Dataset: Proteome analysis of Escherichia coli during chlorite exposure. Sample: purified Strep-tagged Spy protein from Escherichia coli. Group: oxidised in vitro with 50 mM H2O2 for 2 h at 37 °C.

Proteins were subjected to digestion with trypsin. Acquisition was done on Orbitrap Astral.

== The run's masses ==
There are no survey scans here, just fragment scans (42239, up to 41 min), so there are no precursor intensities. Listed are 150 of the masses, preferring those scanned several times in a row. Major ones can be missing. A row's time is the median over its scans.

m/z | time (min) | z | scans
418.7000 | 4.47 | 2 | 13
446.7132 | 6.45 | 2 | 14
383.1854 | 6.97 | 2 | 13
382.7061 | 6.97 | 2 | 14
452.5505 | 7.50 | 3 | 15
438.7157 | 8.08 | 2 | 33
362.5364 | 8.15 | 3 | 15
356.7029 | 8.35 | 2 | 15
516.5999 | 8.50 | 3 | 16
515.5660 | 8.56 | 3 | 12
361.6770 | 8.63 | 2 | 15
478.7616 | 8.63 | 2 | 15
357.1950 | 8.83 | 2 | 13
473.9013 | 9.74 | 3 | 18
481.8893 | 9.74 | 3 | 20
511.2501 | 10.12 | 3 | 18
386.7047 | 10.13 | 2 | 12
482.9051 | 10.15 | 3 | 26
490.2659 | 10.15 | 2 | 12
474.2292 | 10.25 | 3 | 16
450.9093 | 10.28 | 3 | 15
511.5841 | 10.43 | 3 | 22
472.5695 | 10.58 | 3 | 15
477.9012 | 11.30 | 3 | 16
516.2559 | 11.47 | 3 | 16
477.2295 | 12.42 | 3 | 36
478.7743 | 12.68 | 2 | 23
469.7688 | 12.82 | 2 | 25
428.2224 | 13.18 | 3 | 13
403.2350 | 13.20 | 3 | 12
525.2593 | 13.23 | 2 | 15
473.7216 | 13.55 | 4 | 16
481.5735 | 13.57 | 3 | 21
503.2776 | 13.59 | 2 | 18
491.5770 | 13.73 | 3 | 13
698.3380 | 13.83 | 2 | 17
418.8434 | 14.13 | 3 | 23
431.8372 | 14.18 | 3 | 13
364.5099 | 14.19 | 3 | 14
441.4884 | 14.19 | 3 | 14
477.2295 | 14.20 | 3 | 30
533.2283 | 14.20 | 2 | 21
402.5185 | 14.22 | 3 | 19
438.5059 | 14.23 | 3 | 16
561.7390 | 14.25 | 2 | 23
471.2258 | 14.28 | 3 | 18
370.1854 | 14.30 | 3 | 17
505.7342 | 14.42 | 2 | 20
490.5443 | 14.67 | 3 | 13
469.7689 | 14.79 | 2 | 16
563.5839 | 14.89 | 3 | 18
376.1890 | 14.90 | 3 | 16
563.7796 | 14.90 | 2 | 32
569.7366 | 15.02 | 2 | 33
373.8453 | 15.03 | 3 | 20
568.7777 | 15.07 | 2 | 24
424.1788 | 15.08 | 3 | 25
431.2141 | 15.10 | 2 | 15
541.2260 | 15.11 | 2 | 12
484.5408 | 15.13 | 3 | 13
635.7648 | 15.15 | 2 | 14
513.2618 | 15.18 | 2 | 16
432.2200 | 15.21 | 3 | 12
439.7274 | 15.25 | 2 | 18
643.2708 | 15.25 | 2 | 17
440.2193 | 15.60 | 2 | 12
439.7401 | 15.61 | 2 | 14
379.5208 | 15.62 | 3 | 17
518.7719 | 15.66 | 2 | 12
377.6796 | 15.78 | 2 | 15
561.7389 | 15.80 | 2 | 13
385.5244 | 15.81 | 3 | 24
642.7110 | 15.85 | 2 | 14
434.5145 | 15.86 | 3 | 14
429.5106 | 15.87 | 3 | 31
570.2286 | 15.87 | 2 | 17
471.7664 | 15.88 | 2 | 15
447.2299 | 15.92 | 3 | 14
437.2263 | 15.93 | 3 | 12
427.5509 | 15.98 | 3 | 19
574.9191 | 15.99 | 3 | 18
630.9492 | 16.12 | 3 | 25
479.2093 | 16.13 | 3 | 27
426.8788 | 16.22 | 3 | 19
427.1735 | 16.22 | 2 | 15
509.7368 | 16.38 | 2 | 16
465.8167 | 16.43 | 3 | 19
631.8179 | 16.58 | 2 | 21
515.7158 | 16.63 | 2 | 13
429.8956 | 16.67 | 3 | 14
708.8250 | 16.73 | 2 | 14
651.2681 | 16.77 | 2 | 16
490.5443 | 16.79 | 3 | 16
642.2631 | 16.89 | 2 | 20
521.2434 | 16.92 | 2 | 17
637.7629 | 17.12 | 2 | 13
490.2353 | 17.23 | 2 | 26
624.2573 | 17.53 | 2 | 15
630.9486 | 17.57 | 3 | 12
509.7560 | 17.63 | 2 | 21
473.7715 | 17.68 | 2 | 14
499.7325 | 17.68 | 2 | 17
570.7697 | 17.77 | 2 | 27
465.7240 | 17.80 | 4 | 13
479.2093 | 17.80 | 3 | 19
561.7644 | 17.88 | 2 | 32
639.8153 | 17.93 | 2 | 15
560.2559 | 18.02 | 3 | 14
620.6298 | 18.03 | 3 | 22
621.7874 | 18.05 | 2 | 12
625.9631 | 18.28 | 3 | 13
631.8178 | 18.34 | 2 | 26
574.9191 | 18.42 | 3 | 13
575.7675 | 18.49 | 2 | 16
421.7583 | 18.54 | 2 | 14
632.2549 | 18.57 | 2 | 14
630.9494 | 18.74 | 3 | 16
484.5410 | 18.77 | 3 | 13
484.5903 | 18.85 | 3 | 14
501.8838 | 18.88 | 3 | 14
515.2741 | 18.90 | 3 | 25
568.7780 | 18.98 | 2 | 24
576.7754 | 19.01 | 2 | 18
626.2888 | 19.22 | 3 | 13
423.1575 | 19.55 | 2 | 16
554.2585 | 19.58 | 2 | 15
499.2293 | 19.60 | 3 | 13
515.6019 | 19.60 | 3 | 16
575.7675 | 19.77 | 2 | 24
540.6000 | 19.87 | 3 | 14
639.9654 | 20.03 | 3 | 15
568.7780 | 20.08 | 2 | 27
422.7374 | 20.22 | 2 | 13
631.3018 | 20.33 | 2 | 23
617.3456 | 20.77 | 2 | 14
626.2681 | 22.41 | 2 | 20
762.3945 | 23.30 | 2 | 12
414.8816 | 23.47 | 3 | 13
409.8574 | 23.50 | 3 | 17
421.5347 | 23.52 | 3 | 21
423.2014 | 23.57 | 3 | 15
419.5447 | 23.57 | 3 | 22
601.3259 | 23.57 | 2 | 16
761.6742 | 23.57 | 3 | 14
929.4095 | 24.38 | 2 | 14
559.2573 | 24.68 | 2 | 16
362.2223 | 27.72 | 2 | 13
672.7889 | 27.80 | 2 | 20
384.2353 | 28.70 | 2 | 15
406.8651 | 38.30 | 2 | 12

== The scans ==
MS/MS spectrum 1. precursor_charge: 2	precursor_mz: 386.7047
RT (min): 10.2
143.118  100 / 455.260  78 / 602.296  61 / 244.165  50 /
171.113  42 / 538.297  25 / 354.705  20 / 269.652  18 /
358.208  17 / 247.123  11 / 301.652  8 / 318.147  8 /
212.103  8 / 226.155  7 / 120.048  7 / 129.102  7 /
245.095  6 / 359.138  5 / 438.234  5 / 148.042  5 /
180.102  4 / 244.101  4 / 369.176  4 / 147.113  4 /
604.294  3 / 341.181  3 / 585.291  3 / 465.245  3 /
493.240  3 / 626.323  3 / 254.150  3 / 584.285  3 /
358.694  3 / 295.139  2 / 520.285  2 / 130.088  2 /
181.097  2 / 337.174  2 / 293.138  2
Interpretation: GLM[Oxidation]PNPK
Match confidence: 99%
Fragment matches: y1-H2O at 129.102, y1-NH3 at 130.088, a2 at 143.118, y1 at 147.113, b2 at 171.113, int(PN) at 212.103, y2-H2O at 226.155, y2 at 244.165, int(M[Oxidation]P) at 245.095, b3-CH4SO at 254.150, y5-CH4SO 2+ at 269.652, y5-NH3 2+ at 293.138, y5 2+ at 301.652, b3 at 318.147, y3-NH3 at 341.181, prec-CH4SO 2+ at 354.705, y3 at 358.208, int(M[Oxidation]PN) at 359.138, y4-NH3 at 438.234, y4 at 455.260, b5-CH4SO at 465.245, y5-CH4SO at 538.297, y5 at 602.296

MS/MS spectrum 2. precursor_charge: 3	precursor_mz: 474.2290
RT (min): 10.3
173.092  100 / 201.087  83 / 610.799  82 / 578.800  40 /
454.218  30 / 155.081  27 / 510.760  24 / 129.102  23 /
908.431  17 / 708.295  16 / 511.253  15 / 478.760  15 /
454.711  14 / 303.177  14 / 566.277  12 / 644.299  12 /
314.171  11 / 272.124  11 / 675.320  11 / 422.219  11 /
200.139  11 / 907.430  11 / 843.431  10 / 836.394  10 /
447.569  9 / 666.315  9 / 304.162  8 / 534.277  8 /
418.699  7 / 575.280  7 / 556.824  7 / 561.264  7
Interpretation: AEAQ[Deamidated]IAKM[Oxidation]EEQR
Match confidence: 98%
Fragment matches: a2 at 173.092, int(AK) at 200.139, b2 at 201.087, b3 at 272.124, y2 at 303.177, int(AQ[Deamidated]I) at 314.171, y6 2+ at 418.699, y7-CH4SO 2+ at 422.219, y7 2+ at 454.218, y8-CH4SO 2+ at 478.760, y8 2+ at 510.760, y4 at 561.264, y9-H2O 2+ at 566.277, y9 2+ at 575.280, y10-CH4SO 2+ at 578.800, y10 2+ at 610.799, y5-CH4SO at 644.299, y11-H2O 2+ at 666.315, y11 2+ at 675.320, y5 at 708.295, y6 at 836.394, y7-CH4SO at 843.431, y7 at 907.430

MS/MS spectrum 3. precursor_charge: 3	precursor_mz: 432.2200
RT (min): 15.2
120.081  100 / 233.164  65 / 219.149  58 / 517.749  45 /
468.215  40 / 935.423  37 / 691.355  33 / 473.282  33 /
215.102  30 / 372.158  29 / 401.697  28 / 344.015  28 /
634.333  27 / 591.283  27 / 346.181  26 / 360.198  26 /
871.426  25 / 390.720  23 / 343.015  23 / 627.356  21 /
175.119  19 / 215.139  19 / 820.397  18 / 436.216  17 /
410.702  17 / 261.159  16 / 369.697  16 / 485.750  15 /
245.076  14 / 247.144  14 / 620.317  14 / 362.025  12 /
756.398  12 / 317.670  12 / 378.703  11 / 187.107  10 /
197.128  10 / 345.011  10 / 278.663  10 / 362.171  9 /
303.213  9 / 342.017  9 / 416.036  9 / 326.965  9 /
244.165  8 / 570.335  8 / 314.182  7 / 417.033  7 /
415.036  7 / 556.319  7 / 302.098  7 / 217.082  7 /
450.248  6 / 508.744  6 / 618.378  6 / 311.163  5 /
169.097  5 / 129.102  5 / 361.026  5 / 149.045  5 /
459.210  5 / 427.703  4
Interpretation: IFVDEGPSM[Oxidation]KR
Match confidence: 99%
Fragment matches: imm(F) at 120.081, y1 at 175.119, int(VD-CO) at 187.107, int(VD) at 215.102, int(DE-CO) at 217.082, int(FV-CO) at 219.149, a2 at 233.164, int(DE) at 245.076, int(FV) at 247.144, b2 at 261.159, int(DEG) at 302.098, y2 at 303.213, y6-CH4SO 2+ at 314.182, y5 2+ at 317.670, y6 2+ at 346.181, int(FVD) at 362.171, y7-CH4SO 2+ at 378.703, y7-H2O 2+ at 401.697, y7 2+ at 410.702, y8-CH4SO 2+ at 436.216, y3 at 450.248, y8-H2O 2+ at 459.210, y8 2+ at 468.215, y4-CH4SO at 473.282, y9-CH4SO 2+ at 485.750, y9-H2O 2+ at 508.744, y9 2+ at 517.749, y5-CH4SO at 570.335, y10 2+ at 591.283, y6-CH4SO at 627.356, y5 at 634.333, y6 at 691.355, y7-CH4SO at 756.398, y7 at 820.397, y8-CH4SO at 871.426, y8 at 935.423

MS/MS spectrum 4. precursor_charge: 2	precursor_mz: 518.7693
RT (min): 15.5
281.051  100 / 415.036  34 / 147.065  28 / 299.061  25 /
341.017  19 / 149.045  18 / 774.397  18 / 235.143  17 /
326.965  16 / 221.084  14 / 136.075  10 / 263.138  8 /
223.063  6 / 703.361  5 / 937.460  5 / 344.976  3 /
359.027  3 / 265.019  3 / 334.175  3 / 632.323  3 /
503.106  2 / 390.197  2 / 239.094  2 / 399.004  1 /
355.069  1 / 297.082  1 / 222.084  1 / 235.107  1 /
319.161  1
Interpretation: VYAAIEAGDK
Match confidence: 99%
Fragment matches: imm(Y) at 136.075, a2 at 235.143, b2 at 263.138, y3 at 319.161, b3 at 334.175, y4 at 390.197, y6 at 632.323, y7 at 703.361, y8 at 774.397, y9 at 937.460

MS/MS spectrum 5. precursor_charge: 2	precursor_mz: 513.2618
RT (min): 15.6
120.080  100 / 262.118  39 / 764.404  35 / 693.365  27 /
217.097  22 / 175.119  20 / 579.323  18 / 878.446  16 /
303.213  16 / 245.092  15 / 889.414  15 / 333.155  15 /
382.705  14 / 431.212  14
Interpretation: FNAM[Oxidation]KDKR
Match confidence: 99%
Fragment matches: imm(F) at 120.080, y1 at 175.119, b2-NH3 at 245.092, b2 at 262.118, y2 at 303.213, b3 at 333.155, y6 2+ at 382.705, y7-NH3 2+ at 431.212, y5 at 693.365, y6 at 764.404, y7 at 878.446

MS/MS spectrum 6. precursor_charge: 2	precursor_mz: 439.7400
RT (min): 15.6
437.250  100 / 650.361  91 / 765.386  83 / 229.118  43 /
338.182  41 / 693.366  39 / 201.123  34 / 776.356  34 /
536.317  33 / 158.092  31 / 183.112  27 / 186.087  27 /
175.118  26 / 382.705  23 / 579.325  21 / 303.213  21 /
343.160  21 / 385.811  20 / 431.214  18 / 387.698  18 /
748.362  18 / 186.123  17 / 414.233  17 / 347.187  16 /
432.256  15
Interpretation: LDNVVYR
Match confidence: 99%
Fragment matches: y1-NH3 at 158.092, y1 at 175.118, a2 at 201.123, b2 at 229.118, y2 at 338.182, b3 at 343.160, y3 at 437.250, y4 at 536.317, y5 at 650.361, y6-NH3 at 748.362, y6 at 765.386

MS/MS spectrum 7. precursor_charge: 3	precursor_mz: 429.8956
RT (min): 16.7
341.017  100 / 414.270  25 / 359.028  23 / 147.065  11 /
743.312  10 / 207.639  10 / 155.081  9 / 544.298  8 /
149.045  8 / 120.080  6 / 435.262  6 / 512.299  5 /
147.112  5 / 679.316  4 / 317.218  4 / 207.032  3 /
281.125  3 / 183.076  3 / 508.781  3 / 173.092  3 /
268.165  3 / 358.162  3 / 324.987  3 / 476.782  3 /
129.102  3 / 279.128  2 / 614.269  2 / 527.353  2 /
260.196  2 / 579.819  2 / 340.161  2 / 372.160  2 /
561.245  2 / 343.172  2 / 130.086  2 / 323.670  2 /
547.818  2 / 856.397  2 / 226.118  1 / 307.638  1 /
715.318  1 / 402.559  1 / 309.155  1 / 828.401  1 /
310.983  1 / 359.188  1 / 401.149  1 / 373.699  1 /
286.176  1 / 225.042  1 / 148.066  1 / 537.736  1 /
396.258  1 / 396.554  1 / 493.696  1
Interpretation: EAAM[Oxidation]RGEIPGLK
Match confidence: 99%
Fragment matches: y1-H2O at 129.102, y1-NH3 at 130.086, y1 at 147.112, a2 at 173.092, b2-H2O at 183.076, y4 2+ at 207.639, y2 at 260.196, int(IPG) at 268.165, b5-H2O 2+ at 279.128, b6-H2O 2+ at 307.638, y3 at 317.218, int(RGE) at 343.172, b7-H2O 2+ at 372.160, y4-H2O at 396.258, b4-H2O at 401.149, y4 at 414.270, y8 2+ at 435.262, y9-CH4SO 2+ at 476.782, y9 2+ at 508.781, y10-CH4SO 2+ at 512.299, y5 at 527.353, y10 2+ at 544.298, y11-CH4SO 2+ at 547.818, y11 2+ at 579.819, b6-H2O at 614.269, b7-H2O at 743.312, b8-H2O at 856.397

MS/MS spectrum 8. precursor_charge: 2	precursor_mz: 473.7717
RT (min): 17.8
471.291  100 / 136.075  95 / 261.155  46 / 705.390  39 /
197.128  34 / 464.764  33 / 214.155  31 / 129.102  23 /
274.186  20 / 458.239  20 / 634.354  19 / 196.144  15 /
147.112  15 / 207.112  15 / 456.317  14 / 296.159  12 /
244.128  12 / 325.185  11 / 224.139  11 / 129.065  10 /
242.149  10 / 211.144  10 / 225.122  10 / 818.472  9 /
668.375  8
Interpretation: QLAYPINK
Match confidence: 99%
Fragment matches: y1-H2O at 129.102, imm(Y) at 136.075, y1 at 147.112, int(PI) at 211.144, a2 at 214.155, b2-H2O at 224.139, b2-NH3 at 225.122, b2 at 242.149, y2-NH3 at 244.128, y2 at 261.155, b3-NH3 at 296.159, int(PIN) at 325.185, b4-H2O at 458.239, prec-H2O 2+ at 464.764, y4 at 471.291, y5 at 634.354, b6-H2O at 668.375, y6 at 705.390, y7 at 818.472

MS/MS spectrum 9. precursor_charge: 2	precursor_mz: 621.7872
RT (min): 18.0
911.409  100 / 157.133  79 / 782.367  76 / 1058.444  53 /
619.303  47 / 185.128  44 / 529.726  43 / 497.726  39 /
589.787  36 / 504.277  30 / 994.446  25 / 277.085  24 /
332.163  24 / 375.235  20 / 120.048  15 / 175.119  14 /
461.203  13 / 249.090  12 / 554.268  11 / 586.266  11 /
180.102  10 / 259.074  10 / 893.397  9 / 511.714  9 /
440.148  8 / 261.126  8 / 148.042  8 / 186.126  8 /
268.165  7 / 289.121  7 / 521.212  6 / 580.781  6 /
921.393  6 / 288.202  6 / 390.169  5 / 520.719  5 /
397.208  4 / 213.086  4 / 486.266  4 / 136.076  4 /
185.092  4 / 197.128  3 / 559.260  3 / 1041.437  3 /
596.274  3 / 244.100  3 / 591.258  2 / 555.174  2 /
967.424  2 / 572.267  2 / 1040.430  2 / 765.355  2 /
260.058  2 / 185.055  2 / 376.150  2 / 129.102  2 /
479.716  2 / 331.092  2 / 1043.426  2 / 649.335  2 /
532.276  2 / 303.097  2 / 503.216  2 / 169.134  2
Interpretation: ALM[Oxidation]EYDESLR
Match confidence: 99%
Fragment matches: imm(Y) at 136.076, a2 at 157.133, y1 at 175.119, b2 at 185.128, int(M[Oxidation]E-CO) at 249.090, int(M[Oxidation]E-H2O) at 259.074, int(LM[Oxidation]) at 261.126, b3-CH4SO at 268.165, int(M[Oxidation]E) at 277.085, y2 at 288.202, b3 at 332.163, y3 at 375.235, int(LM[Oxidation]E) at 390.169, b4-CH4SO at 397.208, int(M[Oxidation]EY) at 440.148, b4 at 461.203, y4-H2O at 486.266, y8-CH4SO 2+ at 497.726, y4 at 504.277, y8-H2O 2+ at 520.719, y8-NH3 2+ at 521.212, y8 2+ at 529.726, y9-CH4SO 2+ at 554.268, int(M[Oxidation]EYD) at 555.174, y9 2+ at 586.266, prec-CH4SO 2+ at 589.787, y5 at 619.303, y6 at 782.367, y7-H2O at 893.397, y7 at 911.409, y8-CH4SO at 994.446, y8-H2O at 1040.430, y8-H2O isotope at 1041.437, y8 at 1058.444

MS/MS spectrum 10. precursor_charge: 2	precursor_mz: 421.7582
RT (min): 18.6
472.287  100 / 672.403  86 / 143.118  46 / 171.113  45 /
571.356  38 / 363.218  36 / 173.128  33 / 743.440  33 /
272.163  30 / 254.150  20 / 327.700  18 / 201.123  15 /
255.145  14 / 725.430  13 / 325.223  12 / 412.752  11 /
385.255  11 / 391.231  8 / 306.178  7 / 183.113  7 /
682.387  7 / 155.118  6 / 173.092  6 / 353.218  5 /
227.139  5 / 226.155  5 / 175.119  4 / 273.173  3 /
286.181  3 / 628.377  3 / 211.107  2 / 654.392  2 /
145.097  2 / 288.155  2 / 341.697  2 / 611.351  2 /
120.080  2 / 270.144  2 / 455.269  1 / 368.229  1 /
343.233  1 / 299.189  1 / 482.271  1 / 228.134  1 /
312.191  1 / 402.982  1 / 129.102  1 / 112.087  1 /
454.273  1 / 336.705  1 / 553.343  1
Interpretation: VATVSLPR
Match confidence: 99%
Fragment matches: imm(R-NH3) at 112.087, a2 at 143.118, int(AT-CO) at 145.097, b2 at 171.113, int(AT) at 173.092, int(TV-CO) at 173.128, y1 at 175.119, int(TV-H2O) at 183.113, int(TV) at 201.123, y4-NH3 2+ at 228.134, b3-H2O at 254.150, y2-NH3 at 255.145, int(TVS-H2O) at 270.144, b3 at 272.163, y5 2+ at 286.181, int(TVS) at 288.155, y6-H2O 2+ at 327.700, y6 2+ at 336.705, b4-H2O at 353.218, y7-H2O 2+ at 363.218, y3-NH3 at 368.229, y3 at 385.255, prec-H2O 2+ at 412.752, y4-H2O at 454.273, y4 at 472.287, y6-H2O at 654.392, y6 at 672.403, y7-H2O at 725.430, y7 at 743.440

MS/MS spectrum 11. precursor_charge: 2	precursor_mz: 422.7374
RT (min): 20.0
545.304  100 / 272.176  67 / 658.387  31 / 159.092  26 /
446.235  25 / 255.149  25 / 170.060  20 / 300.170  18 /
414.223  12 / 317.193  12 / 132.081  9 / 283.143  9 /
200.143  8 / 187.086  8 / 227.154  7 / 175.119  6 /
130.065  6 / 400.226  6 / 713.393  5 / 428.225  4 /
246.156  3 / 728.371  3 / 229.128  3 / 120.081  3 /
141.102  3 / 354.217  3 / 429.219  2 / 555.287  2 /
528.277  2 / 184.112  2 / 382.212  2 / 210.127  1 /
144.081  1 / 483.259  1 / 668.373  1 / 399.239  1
Interpretation: WIVEAAR
Match confidence: 99%
Fragment matches: imm(W) at 159.092, y1 at 175.119, y2-NH3 at 229.128, y2 at 246.156, a2 at 272.176, b2 at 300.170, y3 at 317.193, b3 at 399.239, prec-NH3 2+ at 414.223, y4-H2O at 428.225, y4 at 446.235, b4 at 528.277, y5 at 545.304, y6 at 658.387

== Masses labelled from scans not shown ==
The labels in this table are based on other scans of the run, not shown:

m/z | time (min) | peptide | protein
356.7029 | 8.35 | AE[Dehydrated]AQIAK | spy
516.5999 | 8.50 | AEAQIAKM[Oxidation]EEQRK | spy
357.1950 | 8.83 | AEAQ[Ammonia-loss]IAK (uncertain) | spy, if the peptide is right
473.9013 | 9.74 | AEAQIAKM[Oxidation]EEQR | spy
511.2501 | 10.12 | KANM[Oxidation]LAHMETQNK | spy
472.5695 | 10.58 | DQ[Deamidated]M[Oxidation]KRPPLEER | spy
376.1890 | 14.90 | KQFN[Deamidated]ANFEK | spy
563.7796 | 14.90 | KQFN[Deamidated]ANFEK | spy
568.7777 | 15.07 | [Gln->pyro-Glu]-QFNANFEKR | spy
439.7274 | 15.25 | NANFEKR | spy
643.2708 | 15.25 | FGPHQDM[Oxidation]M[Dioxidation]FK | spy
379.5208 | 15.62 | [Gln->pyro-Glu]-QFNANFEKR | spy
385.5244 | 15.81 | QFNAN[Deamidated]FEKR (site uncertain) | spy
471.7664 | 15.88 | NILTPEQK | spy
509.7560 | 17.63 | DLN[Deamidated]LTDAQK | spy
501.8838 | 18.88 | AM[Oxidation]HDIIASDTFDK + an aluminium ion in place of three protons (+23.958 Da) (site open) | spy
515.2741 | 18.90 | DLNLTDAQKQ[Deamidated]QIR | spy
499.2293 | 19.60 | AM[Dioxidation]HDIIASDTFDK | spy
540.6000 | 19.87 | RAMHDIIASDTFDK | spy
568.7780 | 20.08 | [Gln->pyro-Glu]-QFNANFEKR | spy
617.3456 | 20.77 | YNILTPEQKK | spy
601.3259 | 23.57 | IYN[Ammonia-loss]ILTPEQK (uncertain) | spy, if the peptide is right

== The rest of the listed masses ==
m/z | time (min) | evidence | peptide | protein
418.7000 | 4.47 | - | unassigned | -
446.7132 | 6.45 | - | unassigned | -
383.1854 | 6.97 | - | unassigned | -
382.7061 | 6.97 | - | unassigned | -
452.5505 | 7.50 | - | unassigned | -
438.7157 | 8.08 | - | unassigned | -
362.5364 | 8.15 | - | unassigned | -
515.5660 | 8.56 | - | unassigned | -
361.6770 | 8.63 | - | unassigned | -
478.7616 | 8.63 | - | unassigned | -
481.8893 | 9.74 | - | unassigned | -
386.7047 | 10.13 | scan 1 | GLM[Oxidation]PNPK | rplA
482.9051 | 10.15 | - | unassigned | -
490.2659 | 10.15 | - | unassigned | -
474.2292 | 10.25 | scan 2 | AEAQ[Deamidated]IAKM[Oxidation]EEQR | spy
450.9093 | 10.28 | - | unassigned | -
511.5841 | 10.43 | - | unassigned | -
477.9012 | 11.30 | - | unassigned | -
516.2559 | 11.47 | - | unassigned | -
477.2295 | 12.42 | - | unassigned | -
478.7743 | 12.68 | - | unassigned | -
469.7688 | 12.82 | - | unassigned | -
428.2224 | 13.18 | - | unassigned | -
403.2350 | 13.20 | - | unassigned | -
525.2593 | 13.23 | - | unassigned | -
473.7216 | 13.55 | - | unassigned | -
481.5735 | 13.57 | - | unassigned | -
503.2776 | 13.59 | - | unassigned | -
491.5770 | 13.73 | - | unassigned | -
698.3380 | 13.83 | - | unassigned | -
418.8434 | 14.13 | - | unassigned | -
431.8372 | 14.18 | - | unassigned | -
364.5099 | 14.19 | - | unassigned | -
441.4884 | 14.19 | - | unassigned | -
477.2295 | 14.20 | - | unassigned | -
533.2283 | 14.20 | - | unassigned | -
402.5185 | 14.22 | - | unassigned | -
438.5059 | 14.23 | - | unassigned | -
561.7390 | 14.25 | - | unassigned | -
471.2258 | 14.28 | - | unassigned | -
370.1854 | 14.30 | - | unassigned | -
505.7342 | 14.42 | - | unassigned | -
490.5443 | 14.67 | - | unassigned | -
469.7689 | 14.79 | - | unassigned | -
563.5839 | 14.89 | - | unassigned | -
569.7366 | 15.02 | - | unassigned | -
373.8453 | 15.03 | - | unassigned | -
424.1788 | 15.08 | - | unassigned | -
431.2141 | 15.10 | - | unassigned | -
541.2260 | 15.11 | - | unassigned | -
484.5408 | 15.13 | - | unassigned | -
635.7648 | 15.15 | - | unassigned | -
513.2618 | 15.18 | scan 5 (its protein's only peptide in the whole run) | FNAM[Oxidation]KDKR | prc (rests on one peptide)
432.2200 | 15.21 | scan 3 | IFVDEGPSM[Oxidation]KR | rplV
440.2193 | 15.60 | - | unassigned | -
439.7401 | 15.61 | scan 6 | LDNVVYR | rpsD
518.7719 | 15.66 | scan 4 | VYAAIEAGDK | rpsT
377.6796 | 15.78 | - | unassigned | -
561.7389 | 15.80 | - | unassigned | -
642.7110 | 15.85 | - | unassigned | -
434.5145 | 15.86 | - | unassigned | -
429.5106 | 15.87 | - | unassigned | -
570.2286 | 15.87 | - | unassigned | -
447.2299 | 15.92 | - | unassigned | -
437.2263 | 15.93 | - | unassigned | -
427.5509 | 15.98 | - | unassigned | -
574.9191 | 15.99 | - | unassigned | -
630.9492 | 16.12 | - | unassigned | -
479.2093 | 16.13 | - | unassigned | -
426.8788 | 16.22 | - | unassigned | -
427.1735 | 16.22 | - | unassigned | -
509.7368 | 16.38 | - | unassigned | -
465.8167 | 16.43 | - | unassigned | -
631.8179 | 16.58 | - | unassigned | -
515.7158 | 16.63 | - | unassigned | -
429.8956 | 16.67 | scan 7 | EAAM[Oxidation]RGEIPGLK | rpsN
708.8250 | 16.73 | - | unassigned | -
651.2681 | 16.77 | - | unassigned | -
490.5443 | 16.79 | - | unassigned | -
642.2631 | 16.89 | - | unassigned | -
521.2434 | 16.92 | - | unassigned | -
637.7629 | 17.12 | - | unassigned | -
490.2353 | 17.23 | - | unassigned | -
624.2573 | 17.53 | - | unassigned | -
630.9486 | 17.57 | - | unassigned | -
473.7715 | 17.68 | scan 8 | QLAYPINK | rpsF
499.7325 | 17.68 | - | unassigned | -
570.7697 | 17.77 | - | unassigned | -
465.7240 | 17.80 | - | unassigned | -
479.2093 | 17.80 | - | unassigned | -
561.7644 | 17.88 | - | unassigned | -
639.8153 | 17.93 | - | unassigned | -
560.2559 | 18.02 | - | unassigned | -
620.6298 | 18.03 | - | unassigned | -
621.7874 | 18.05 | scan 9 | ALM[Oxidation]EYDESLR | rpsI
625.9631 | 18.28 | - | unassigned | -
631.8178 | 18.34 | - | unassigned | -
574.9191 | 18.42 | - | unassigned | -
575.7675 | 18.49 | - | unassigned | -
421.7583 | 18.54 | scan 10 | VATVSLPR | Trypsin (P00761) of Sus scrofa, a contaminant
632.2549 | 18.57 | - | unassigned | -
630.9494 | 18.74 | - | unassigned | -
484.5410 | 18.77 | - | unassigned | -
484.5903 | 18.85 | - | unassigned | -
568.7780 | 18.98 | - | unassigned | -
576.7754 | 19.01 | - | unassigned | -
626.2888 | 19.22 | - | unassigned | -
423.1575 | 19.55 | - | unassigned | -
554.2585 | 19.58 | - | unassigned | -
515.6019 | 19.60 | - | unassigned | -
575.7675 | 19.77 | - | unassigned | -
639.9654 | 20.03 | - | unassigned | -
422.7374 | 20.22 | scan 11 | WIVEAAR | rpsG
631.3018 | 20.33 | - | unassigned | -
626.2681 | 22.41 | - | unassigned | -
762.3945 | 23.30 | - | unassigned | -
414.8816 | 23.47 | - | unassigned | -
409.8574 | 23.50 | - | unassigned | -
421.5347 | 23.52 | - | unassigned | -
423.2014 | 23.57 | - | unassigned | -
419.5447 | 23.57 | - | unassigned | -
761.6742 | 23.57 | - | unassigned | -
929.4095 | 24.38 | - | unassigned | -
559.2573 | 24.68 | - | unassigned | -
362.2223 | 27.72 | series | probably an ethoxylated polymer, in a series 44.026 Da apart in neutral mass | -
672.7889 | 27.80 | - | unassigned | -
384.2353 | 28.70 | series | probably an ethoxylated polymer, in a series 44.026 Da apart in neutral mass | -
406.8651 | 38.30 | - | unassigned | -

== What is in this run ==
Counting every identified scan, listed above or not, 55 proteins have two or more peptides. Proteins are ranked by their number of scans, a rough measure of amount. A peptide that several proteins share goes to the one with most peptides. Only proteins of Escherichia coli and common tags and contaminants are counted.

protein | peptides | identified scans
Periplasmic chaperone Spy (spy, P77754) | 60 | 994
Small ribosomal subunit protein uS4 (rpsD, P0A7W0) | 12 | 46
Chaperone protein DnaK (dnaK, P0A6Z0) | 16 | 41
Dihydrolipoyllysine-residue acetyltransferase component of pyruvate dehydrogenase complex (aceF, P06959) | 19 | 39
Small ribosomal subunit protein uS9 (rpsI, P0A7X5) | 12 | 28
Small ribosomal subunit protein uS5 (rpsE, P0A7W3) | 11 | 27
Small ribosomal subunit protein uS3 (rpsC, P0A7V5) | 13 | 24
Small ribosomal subunit protein uS7 (rpsG, P66607) | 11 | 23
Small ribosomal subunit protein uS13 (rpsM, P0A7T1) | 6 | 21
Large ribosomal subunit protein uL1 (rplA, P0A7L2) | 9 | 20
Dihydrolipoyl dehydrogenase (lpdA, P0A9P2) | 9 | 19
Small ribosomal subunit protein uS14 (rpsN, P0AG61) | 6 | 18
Trypsin (P00761, Sus scrofa), a common contaminant | 3 | 17
Large ribosomal subunit protein uL15 (rplO, P02413) | 8 | 16
Large ribosomal subunit protein bL21 (rplU, P0AG49) | 5 | 16
Small ribosomal subunit protein bS20 (rpsT, P0A7U9) | 4 | 16
Large ribosomal subunit protein uL2 (rplB, P60424) | 8 | 14
Large ribosomal subunit protein bL17 (rplQ, P0AG46) | 7 | 14
Large ribosomal subunit protein uL3 (rplC, P60440) | 7 | 13
Small ribosomal subunit protein bS6 (rpsF, P0A4D1) | 5 | 13
Large ribosomal subunit protein uL23 (rplW, P0ADZ2) | 4 | 11
Ribosomal large subunit pseudouridine synthase B (rluB, Q8X4Q8) | 4 | 11
Dihydrolipoyllysine-residue succinyltransferase component of 2-oxoglutarate dehydrogenase complex (sucB, P0AFG7) | 8 | 10
Small ribosomal subunit protein uS8 (rpsH, P0A7W9) | 4 | 10
Large ribosomal subunit protein uL13 (rplM, P0AA12) | 4 | 10
Small ribosomal subunit protein bS1 (rpsA, P0AG69) | 5 | 9
Large ribosomal subunit protein bL9 (rplI, P0A7R3) | 4 | 9
Small ribosomal subunit protein uS15 (rpsO, P0ADZ4) | 4 | 9
Integration host factor subunit alpha (ihfA, P0A6X9) | 3 | 9
Large ribosomal subunit protein bL20 (rplT, P0A7L5) | 6 | 8
Large ribosomal subunit protein uL24 (rplX, P60625) | 5 | 8
Large ribosomal subunit protein uL22 (rplV, P61177) | 3 | 8
Small ribosomal subunit protein bS21 (rpsU, P68681) | 3 | 7
Large ribosomal subunit protein uL18 (rplR, P0C020) | 3 | 6
Small ribosomal subunit protein bS16 (rpsP, P0A7T5) | 2 | 6
Large ribosomal subunit protein uL6 (rplF, P0AG57) | 5 | 5
DNA-directed RNA polymerase subunit alpha (rpoA, P0A7Z6) | 3 | 5
Small ribosomal subunit protein uS19 (rpsS, P0A7U5) | 2 | 5
Albumin (ALB, P02769, Bos taurus), a common contaminant | 2 | 5
Small ribosomal subunit protein uS11 (rpsK, P0A7S1) | 3 | 4
Tryptophanase (tnaA, P0A853) | 3 | 4
Large ribosomal subunit protein bL28 (rpmB, P0A7M4) | 2 | 4
Translation initiation factor IF-3 (infC, P0A709) | 2 | 4
Integration host factor subunit beta (ihfB, P0A6Y3) | 2 | 4
Small ribosomal subunit protein bS18 (rpsR, P0A7T9) | 2 | 4
GTPase ObgE/CgtA (obgE, P42641) | 2 | 4
Inhibitor of vertebrate lysozyme (ivy, P0AD60) | 2 | 3
Large ribosomal subunit protein bL19 (rplS, P0A7K8) | 2 | 3
Cell division protein FtsZ (ftsZ, P0A9A8) | 2 | 3
Major outer membrane lipoprotein Lpp (lpp, P69778) | 2 | 3
ATP-dependent RNA helicase SrmB (srmB, P21507) | 2 | 3
Large ribosomal subunit protein uL4 (rplD, P60725) | 2 | 2
Regulator of ribonuclease activity B (rraB, P0AF91) | 2 | 2
Ribosomal large subunit pseudouridine synthase C (rluC, P0AA39) | 2 | 2
Lysozyme C (LYZ, P00698, Gallus gallus), a common contaminant | 2 | 2